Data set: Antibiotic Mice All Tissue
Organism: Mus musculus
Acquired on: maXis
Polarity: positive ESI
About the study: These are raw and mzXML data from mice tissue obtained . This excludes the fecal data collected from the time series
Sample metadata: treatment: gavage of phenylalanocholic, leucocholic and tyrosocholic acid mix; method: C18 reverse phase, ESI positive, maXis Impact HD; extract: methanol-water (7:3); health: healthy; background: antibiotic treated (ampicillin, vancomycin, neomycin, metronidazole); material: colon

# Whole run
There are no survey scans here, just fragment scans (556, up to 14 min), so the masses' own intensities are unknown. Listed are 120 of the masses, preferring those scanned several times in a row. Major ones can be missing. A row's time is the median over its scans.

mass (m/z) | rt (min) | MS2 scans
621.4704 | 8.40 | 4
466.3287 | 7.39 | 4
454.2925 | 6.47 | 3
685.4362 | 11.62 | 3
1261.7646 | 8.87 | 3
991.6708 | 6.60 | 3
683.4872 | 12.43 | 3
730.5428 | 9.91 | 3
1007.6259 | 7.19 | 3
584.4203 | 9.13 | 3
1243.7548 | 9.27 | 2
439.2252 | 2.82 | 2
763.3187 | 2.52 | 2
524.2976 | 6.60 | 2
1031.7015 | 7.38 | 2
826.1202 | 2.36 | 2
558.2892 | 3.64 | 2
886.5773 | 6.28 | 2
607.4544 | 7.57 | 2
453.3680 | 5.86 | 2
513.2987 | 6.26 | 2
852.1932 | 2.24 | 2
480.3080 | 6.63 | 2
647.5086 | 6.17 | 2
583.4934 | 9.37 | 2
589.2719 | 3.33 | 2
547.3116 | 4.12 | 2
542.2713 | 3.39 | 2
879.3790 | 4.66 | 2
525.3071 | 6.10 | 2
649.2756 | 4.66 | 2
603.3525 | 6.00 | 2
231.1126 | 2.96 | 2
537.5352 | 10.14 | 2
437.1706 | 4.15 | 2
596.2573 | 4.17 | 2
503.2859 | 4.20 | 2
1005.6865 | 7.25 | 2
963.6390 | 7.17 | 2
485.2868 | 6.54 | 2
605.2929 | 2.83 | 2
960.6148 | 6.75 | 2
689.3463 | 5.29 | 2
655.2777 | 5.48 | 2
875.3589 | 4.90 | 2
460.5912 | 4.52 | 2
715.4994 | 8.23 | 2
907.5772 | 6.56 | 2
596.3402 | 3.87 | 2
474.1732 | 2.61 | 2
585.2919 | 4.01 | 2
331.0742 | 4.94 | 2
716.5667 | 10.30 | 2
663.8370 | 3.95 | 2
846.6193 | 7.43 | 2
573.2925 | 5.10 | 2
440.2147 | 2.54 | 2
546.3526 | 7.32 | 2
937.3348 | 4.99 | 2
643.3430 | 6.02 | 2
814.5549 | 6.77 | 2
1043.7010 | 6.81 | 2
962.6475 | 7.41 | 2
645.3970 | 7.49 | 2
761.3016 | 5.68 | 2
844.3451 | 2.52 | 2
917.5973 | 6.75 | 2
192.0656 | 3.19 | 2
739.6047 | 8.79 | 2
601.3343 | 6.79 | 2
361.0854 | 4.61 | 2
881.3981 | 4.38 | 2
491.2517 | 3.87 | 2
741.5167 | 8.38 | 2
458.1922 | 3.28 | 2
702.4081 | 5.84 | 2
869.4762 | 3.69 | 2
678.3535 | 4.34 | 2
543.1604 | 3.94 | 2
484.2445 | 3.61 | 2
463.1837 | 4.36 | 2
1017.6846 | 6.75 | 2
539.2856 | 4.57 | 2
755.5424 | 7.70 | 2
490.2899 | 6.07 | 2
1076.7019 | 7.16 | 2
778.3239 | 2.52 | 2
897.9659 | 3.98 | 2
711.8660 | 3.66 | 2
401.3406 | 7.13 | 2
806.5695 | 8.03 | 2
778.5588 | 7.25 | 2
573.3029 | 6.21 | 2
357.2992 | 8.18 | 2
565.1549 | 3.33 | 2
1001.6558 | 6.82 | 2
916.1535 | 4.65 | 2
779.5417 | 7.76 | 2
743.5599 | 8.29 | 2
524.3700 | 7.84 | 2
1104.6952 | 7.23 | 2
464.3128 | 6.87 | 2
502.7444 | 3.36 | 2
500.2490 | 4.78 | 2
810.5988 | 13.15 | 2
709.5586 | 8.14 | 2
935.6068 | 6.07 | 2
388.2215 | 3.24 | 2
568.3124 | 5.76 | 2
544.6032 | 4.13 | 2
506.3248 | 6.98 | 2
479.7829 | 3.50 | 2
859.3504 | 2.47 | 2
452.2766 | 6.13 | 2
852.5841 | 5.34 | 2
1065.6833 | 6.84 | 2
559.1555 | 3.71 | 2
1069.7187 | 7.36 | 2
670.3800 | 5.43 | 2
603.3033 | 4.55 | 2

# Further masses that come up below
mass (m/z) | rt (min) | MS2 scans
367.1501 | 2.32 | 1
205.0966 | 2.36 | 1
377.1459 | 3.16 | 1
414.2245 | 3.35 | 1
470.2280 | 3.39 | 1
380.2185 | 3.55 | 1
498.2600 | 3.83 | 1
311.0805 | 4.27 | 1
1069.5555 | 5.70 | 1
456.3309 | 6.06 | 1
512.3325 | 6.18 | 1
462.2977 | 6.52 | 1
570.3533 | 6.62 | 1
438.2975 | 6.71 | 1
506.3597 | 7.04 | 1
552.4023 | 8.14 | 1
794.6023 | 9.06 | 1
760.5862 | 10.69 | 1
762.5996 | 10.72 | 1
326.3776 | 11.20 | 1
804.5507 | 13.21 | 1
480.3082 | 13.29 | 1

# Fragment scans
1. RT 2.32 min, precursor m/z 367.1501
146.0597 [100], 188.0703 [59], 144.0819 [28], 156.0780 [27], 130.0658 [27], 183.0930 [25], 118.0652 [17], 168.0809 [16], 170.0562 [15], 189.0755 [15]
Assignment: Likely 1-beta-D-Glucopyranosyl-L-tryptophan, NC(Cc1cn(C2OC(CO)C(O)C(O)C2O)c2ccccc12)C(=O)O or a close isomer (C17H22N2O7, [M+H]+).
Possible structures for C17H22N2O7 [M+H]+ (probability):
- 1-beta-D-Glucopyranosyl-L-tryptophan, NC(Cc1cn(C2OC(CO)C(O)C(O)C2O)c2ccccc12)C(=O)O: 32%
- Tryptophan 2-C-mannoside, NC(Cc1c(C2OC(CO)C(O)C(O)C2O)[nH]c2ccccc12)C(=O)O: 25%
- NC(Cc1c[nH]c2ccccc12)C(=O)OC1C(O)OC(CO)C(O)C1O: 5%
- O=C(O)C(Cc1c[nH]c2ccccc12)NC1OC(CO)C(O)C(O)C1O: 3%
- something else: 35%

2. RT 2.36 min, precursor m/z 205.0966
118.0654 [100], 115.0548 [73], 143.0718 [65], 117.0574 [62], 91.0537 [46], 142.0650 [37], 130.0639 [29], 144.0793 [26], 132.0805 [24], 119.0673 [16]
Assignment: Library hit: Tryptophan; C11H12N2O2; [M+H]+; NC(Cc1c[nH]c2ccccc12)C(=O)O. Regioisomers cannot be ruled out by MS2.

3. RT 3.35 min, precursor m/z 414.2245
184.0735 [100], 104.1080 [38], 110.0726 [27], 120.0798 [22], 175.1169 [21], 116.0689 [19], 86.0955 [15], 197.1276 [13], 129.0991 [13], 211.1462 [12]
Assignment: Neutral losses: C8H13NO5 to 211.1462. Peaks explained: 211.1462 C9H24O3P+, 184.0735 C5H15NO4P+, 120.0798 C8H10N+, 86.0955 C5H12N+. A weak lead: LPC 9:0;O, C17H36NO8P, [M+H]+.

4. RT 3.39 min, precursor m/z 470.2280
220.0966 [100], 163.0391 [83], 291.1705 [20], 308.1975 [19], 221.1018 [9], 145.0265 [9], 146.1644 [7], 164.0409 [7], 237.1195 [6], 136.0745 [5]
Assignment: Characteristic ions: 163.0391 caffeoyl acylium. [M+H]+ of C25H31N3O6. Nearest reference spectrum Di-caffeoyl-spermidine, O=C(C=Cc1ccc(O)c(O)c1)NCCCCNCCCNC(=O)C=Cc1ccc(O)c(O)c1; the fit is partial, so an isomer is as likely.

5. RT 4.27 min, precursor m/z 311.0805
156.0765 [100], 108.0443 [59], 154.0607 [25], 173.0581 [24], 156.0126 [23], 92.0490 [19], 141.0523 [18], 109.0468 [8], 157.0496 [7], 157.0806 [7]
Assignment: [M+H]+ of C12H14N4O4S, probably Sulfadimethoxine, COc1cc(NS(=O)(=O)c2ccc(N)cc2)nc(OC)n1.
Possible structures for C12H14N4O4S [M+H]+ (probability):
- Sulfadimethoxine, COc1cc(NS(=O)(=O)c2ccc(N)cc2)nc(OC)n1: 76%
- Sulfadoxine, COc1ncnc(NS(=O)(=O)c2ccc(N)cc2)c1OC: 8%
- sulphamoprine, COc1cc(OC)nc(NS(=O)(=O)c2ccc(N)cc2)n1: 7%
- something else: 9%

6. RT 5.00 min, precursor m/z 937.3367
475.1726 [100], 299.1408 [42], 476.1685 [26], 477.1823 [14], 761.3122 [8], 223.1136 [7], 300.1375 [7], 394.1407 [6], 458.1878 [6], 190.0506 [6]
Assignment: Peaks explained: 476.1685 C27H26NO7+, 458.1878 C35H24N+, 300.1375 C21H18NO+. Tentatively Bilirubin diglucuronide, C=CC1=C(C)C(=Cc2[nH]c(Cc3[nH]c(C=C4NC(=O)C(C)=C4C=C)c(C)c3CCC(=O)OC3OC(C(=O)O)C(O)C(O)C3O)c(CCC(=O)OC3OC(C(=O)O)C(O)C(O)C3O)c2C)NC1=O or a related isomer (C45H52N4O18, [M+H]+).
Possible structures for C45H52N4O18 [M+H]+ (probability):
- Bilirubin diglucuronide, C=CC1=C(C)C(=Cc2[nH]c(Cc3[nH]c(C=C4NC(=O)C(C)=C4C=C)c(C)c3CCC(=O)OC3OC(C(=O)O)C(O)C(O)C3O)c(CCC(=O)OC3OC(C(=O)O)C(O)C(O)C3O)c2C)NC1=O: 30%
- C=CC1=C(C)C(OC(=O)C2OC(O)C(O)C(O)C2O)=NC1=Cc1[nH]c(Cc2[nH]c(C=C3N=C(OC(=O)C4OC(O)C(O)C(O)C4O)C(C=C)=C3C)c(C)c2CCC(=O)O)c(CCC(=O)O)c1C: 4%
- something else: 66%

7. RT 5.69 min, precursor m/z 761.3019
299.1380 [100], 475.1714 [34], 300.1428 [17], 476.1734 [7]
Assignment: Tentatively Bilirubin glucuronide, C=CC1=C(C)C(=Cc2[nH]c(Cc3[nH]c(C=C4NC(=O)C(C)=C4C=C)c(C)c3CCC(=O)O)c(CCC(=O)OC3OC(C(=O)O)C(O)C(O)C3O)c2C)NC1=O or a related isomer (C39H44N4O12, [M+H]+).
Possible structures for C39H44N4O12 [M+H]+ (probability):
- Bilirubin glucuronide, C=CC1=C(C)C(=Cc2[nH]c(Cc3[nH]c(C=C4NC(=O)C(C)=C4C=C)c(C)c3CCC(=O)O)c(CCC(=O)OC3OC(C(=O)O)C(O)C(O)C3O)c2C)NC1=O: 23%
- mono(glucosyluronic acid)bilirubin, C=CC1=C(C)C(=Cc2[nH]c(Cc3[nH]c(C=C4NC(=O)C(C)=C4C=C)c(C)c3CCC(=O)OC3OC(C(=O)O)C(O)C(O)C3O)c(CCC(=O)O)c2C)NC1=O: 21%
- C=CC1=C(C)C(=Cc2[nH]c(Cc3[nH]c(C=C4NC(=O)C(C)=C4C=C)c(C)c3CCC(=O)O)c(CCC(=O)OC3C(O)C(O)OC(C(=O)O)C3O)c2C)NC1=O: 3%
- C=CC1=C(C)C(=Cc2[nH]c(Cc3[nH]c(C=C4NC(=O)C(C)=C4C=C)c(C)c3CCC(=O)O)c(CCC(=O)OC3C(O)OC(C(=O)O)C(O)C3O)c2C)NC1=O: 3%
- something else: 50%

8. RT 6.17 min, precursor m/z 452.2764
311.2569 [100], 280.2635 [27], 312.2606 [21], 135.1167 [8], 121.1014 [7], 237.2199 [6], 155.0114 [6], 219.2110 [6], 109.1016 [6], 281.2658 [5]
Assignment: Lipid: LPE 16:1 (C21H42NO7P, [M+H]+).

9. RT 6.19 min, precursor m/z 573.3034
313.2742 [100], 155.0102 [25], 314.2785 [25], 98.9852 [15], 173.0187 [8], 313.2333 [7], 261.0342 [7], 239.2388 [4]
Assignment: A weak lead: LPI 16:0, C25H49O12P, [M+H]+. A better scan would help confirm this.

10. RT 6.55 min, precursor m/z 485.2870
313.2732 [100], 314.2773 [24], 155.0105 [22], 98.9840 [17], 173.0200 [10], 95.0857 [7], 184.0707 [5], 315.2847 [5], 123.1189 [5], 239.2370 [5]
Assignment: Level 3: C22H45O9P | [M+H]+ | LPG 16:0 or isomer. The spectrum gives chain length, not branching or attachment site.

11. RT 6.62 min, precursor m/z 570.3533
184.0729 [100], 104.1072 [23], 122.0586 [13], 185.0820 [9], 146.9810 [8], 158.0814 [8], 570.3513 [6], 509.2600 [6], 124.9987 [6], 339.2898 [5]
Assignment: Assigned product ions: 184.0729 C5H15NO4P+, 104.1072 C5H14NO+. A weak lead: LPC 22:5 or its isomer PC O-22:5, C30H52NO7P, [M+H]+.

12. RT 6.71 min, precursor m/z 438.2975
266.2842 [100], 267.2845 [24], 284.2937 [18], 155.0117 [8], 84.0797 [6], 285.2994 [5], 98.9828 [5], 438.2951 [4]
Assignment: A weak lead: LPE O-16:1, C21H44NO6P, [M+H]+. A better scan would help confirm this.

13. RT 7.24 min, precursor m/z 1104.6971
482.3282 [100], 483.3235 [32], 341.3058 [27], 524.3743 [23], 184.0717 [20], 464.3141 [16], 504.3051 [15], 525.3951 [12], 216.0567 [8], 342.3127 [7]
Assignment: A weak lead: LPC 20:4, C28H50NO7P, [2M+NH4]+. This ion alone may not settle the call.

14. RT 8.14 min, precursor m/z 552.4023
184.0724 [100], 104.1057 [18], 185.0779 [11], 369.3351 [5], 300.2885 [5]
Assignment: Lipid: LPC 20:0 (C28H58NO7P, [M+H]+). The spectrum gives chain length, not branching or attachment site.

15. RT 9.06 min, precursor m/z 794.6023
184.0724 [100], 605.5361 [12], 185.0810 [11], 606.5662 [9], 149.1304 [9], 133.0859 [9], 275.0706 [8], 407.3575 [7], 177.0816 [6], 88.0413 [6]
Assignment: ether phosphatidylcholine; PC O-38:5; C46H84NO7P; [M+H]+.

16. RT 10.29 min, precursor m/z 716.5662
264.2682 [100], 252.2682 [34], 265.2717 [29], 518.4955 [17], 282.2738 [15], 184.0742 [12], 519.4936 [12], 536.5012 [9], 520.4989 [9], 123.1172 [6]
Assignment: Likely the lipid HexCer 34:1;O3 (C40H77NO9, [M+H]+). A better scan would help confirm this.

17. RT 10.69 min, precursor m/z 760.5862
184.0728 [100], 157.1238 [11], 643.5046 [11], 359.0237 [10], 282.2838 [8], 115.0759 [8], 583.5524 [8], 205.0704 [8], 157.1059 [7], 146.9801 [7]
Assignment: Likely the lipid PC 34:1 (C42H82NO8P, [M+H]+).

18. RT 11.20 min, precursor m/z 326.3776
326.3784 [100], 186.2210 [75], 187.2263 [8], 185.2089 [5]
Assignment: [M]+ of C22H48N: Didecyl-dimethylammonium, CCCCCCCCCC[N+](C)(C)CCCCCCCCCC, or an isomer much like it.

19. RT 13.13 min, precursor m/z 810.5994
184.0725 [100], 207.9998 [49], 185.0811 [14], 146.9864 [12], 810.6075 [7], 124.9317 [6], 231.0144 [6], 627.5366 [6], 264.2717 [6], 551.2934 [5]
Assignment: Lipid PC 38:4 (C46H84NO8P, [M+H]+); chains and positions are not fixed.

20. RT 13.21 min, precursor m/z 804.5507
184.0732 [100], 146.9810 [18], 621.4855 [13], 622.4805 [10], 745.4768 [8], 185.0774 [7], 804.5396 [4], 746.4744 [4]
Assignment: Assigned product ions: 746.4744 C42H69NO8P+, 745.4768 C43H70O8P+, 184.0732 C5H15NO4P+. Lipid PC 38:7 (C46H78NO8P, [M+H]+); chains and positions are not fixed.

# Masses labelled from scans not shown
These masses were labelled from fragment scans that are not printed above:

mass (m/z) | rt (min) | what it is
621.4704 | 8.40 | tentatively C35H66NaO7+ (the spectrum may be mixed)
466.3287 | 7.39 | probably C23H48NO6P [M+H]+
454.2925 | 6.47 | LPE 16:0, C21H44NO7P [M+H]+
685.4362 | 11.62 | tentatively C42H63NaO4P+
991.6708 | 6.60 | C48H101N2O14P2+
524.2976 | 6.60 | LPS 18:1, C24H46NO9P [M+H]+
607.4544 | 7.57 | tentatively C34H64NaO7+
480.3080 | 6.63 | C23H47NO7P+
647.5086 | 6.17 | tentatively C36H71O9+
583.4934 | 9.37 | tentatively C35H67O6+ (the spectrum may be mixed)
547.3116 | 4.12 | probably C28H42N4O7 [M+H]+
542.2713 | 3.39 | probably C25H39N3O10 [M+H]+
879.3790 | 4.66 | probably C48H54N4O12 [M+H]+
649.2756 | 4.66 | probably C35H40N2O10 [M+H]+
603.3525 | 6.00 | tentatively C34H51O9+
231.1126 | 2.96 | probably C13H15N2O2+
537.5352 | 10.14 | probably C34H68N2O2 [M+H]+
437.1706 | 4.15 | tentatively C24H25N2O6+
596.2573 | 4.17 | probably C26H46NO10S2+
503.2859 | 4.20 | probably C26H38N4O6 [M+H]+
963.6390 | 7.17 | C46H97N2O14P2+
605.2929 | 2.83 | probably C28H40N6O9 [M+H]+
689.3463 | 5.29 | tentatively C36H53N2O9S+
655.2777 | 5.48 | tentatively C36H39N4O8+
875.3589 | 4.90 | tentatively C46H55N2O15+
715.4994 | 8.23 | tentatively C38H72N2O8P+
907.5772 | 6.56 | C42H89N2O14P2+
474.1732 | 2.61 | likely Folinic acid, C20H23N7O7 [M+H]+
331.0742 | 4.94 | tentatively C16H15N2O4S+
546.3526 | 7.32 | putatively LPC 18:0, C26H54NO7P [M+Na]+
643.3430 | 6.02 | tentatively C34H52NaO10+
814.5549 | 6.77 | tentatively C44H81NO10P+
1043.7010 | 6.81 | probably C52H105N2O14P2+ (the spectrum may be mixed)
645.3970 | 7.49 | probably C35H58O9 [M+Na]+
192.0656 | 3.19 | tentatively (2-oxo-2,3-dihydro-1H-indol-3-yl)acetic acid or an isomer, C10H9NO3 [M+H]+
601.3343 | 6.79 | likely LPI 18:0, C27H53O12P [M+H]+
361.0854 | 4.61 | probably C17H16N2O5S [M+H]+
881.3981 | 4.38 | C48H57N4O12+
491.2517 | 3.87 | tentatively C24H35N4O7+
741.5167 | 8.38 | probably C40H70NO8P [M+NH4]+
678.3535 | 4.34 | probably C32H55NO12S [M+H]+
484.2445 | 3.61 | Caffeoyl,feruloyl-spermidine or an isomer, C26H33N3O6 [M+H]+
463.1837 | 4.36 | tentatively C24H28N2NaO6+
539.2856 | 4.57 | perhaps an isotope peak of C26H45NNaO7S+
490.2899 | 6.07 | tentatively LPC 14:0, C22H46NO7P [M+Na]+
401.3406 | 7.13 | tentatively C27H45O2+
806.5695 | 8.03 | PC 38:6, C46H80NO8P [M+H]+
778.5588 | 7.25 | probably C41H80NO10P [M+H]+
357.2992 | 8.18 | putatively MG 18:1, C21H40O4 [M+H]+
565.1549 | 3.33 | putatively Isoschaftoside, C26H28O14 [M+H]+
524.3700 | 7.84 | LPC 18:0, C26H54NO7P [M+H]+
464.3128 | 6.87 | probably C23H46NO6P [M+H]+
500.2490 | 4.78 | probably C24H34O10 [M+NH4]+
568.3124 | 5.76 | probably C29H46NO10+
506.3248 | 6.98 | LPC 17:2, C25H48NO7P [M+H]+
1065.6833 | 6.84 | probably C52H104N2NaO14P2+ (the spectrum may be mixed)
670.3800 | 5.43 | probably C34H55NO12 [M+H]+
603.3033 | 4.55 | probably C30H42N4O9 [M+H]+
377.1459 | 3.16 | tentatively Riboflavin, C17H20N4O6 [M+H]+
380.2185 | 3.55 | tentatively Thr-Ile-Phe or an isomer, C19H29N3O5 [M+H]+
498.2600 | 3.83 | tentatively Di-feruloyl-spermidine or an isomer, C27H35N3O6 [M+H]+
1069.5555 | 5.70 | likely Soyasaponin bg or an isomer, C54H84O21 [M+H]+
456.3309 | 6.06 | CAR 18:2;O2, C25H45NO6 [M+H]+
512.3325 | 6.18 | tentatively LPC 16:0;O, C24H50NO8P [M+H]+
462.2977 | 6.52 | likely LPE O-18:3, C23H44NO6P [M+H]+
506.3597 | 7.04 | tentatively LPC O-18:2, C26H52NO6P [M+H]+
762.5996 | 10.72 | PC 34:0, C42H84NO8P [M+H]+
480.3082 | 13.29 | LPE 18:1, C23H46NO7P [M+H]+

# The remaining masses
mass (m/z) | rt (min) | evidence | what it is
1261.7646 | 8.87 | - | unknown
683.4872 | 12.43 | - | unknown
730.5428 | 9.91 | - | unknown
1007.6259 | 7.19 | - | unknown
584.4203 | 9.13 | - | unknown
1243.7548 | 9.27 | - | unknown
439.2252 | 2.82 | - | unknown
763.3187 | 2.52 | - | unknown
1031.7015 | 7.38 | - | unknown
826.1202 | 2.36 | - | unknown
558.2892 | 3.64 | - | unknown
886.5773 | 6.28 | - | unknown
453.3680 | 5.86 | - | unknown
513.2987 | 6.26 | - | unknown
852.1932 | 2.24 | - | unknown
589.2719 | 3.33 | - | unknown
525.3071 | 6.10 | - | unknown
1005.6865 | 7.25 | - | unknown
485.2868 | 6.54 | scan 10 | tentatively LPG 16:0 or an isomer, C22H45O9P [M+H]+
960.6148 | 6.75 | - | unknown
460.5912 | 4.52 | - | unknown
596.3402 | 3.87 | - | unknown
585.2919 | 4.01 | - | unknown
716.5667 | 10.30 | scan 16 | likely HexCer 34:1;O3, C40H77NO9 [M+H]+
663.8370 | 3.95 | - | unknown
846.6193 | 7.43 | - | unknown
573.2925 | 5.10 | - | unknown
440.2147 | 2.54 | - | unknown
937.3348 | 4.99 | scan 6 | tentatively Bilirubin diglucuronide or an isomer, C45H52N4O18 [M+H]+
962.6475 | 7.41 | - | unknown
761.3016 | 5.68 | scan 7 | tentatively Bilirubin glucuronide or an isomer, C39H44N4O12 [M+H]+
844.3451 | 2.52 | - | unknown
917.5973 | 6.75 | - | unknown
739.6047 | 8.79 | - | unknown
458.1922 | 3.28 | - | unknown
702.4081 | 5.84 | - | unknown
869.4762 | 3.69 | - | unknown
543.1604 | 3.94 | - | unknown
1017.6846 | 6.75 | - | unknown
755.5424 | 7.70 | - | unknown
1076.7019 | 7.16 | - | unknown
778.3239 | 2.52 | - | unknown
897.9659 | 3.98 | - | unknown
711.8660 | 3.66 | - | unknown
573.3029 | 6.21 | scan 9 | tentatively LPI 16:0, C25H49O12P [M+H]+
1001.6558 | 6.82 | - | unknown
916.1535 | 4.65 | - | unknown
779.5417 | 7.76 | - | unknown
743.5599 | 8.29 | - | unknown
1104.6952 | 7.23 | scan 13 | tentatively LPC 20:4, C28H50NO7P [2M+NH4]+
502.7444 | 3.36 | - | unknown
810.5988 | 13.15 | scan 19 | PC 38:4, C46H84NO8P [M+H]+
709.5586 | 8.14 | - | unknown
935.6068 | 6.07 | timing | probably [2M+H]+ of the molecule that gives 490.2899 (tentatively LPC 14:0)
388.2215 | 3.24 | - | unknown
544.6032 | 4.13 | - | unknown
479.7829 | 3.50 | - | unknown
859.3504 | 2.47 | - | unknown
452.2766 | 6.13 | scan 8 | LPE 16:1, C21H42NO7P [M+H]+
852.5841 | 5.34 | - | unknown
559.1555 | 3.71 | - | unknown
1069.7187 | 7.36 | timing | probably [2M+Na]+ of the molecule that gives 546.3526 (putatively LPC 18:0)
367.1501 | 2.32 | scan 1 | likely 1-beta-D-Glucopyranosyl-L-tryptophan or an isomer, C17H22N2O7 [M+H]+
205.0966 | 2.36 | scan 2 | putatively Tryptophan, C11H12N2O2 [M+H]+
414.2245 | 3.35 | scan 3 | tentatively LPC 9:0;O, C17H36NO8P [M+H]+
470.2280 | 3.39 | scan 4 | tentatively Di-caffeoyl-spermidine or an isomer, C25H31N3O6 [M+H]+
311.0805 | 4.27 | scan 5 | likely Sulfadimethoxine, C12H14N4O4S [M+H]+, often an added standard
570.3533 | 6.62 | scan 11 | tentatively LPC 22:5 or its isomer PC O-22:5, C30H52NO7P [M+H]+
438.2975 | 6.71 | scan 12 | tentatively LPE O-16:1, C21H44NO6P [M+H]+
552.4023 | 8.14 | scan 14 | LPC 20:0, C28H58NO7P [M+H]+
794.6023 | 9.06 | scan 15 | PC O-38:5, C46H84NO7P [M+H]+
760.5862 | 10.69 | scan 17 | likely PC 34:1, C42H82NO8P [M+H]+
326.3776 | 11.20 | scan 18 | Didecyl-dimethylammonium or an isomer, C22H48N [M]+, usually a lab contaminant
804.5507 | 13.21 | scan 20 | PC 38:7, C46H78NO8P [M+H]+

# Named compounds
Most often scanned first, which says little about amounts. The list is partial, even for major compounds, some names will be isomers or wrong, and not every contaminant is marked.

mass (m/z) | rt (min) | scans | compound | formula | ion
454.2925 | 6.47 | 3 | LPE 16:0 | C21H44NO7P | [M+H]+
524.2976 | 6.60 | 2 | LPS 18:1 | C24H46NO9P | [M+H]+
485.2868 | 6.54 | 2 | tentatively LPG 16:0 or an isomer | C22H45O9P | [M+H]+
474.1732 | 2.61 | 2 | likely Folinic acid | C20H23N7O7 | [M+H]+
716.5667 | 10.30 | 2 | likely HexCer 34:1;O3 | C40H77NO9 | [M+H]+
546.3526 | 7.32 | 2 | putatively LPC 18:0 | C26H54NO7P | [M+Na]+
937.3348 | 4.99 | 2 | tentatively Bilirubin diglucuronide or an isomer | C45H52N4O18 | [M+H]+
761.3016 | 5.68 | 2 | tentatively Bilirubin glucuronide or an isomer | C39H44N4O12 | [M+H]+
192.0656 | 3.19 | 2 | tentatively (2-oxo-2,3-dihydro-1H-indol-3-yl)acetic acid or an isomer | C10H9NO3 | [M+H]+
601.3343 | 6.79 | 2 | likely LPI 18:0 | C27H53O12P | [M+H]+
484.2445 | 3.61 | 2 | Caffeoyl,feruloyl-spermidine or an isomer | C26H33N3O6 | [M+H]+
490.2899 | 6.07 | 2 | tentatively LPC 14:0 | C22H46NO7P | [M+Na]+
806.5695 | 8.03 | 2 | PC 38:6 | C46H80NO8P | [M+H]+
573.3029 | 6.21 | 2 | tentatively LPI 16:0 | C25H49O12P | [M+H]+
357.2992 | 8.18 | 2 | putatively MG 18:1 | C21H40O4 | [M+H]+
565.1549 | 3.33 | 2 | putatively Isoschaftoside | C26H28O14 | [M+H]+
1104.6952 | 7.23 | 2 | tentatively LPC 20:4 | C28H50NO7P | [2M+NH4]+
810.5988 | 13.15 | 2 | PC 38:4 | C46H84NO8P | [M+H]+
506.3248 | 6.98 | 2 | LPC 17:2 | C25H48NO7P | [M+H]+
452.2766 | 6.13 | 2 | LPE 16:1 | C21H42NO7P | [M+H]+
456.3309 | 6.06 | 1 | CAR 18:2;O2 | C25H45NO6 | [M+H]+
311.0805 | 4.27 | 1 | likely Sulfadimethoxine, often an added standard | C12H14N4O4S | [M+H]+
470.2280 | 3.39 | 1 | tentatively Di-caffeoyl-spermidine or an isomer | C25H31N3O6 | [M+H]+
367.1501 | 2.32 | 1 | likely 1-beta-D-Glucopyranosyl-L-tryptophan or an isomer | C17H22N2O7 | [M+H]+
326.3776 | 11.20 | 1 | Didecyl-dimethylammonium or an isomer, usually a lab contaminant | C22H48N | [M]+
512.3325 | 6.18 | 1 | tentatively LPC 16:0;O | C24H50NO8P | [M+H]+
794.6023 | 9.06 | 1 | PC O-38:5 | C46H84NO7P | [M+H]+
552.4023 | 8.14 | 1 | LPC 20:0 | C28H58NO7P | [M+H]+
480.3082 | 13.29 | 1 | LPE 18:1 | C23H46NO7P | [M+H]+
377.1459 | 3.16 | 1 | tentatively Riboflavin | C17H20N4O6 | [M+H]+
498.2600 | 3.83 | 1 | tentatively Di-feruloyl-spermidine or an isomer | C27H35N3O6 | [M+H]+
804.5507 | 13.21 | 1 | PC 38:7 | C46H78NO8P | [M+H]+
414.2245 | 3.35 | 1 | tentatively LPC 9:0;O | C17H36NO8P | [M+H]+
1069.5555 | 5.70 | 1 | likely Soyasaponin bg or an isomer | C54H84O21 | [M+H]+
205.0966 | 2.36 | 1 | putatively Tryptophan | C11H12N2O2 | [M+H]+
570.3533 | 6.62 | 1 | tentatively LPC 22:5 or its isomer PC O-22:5 | C30H52NO7P | [M+H]+
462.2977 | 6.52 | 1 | likely LPE O-18:3 | C23H44NO6P | [M+H]+
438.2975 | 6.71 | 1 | tentatively LPE O-16:1 | C21H44NO6P | [M+H]+
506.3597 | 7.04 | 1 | tentatively LPC O-18:2 | C26H52NO6P | [M+H]+
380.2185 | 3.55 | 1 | tentatively Thr-Ile-Phe or an isomer | C19H29N3O5 | [M+H]+
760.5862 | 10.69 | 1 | likely PC 34:1 | C42H82NO8P | [M+H]+
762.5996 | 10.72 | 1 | PC 34:0 | C42H84NO8P | [M+H]+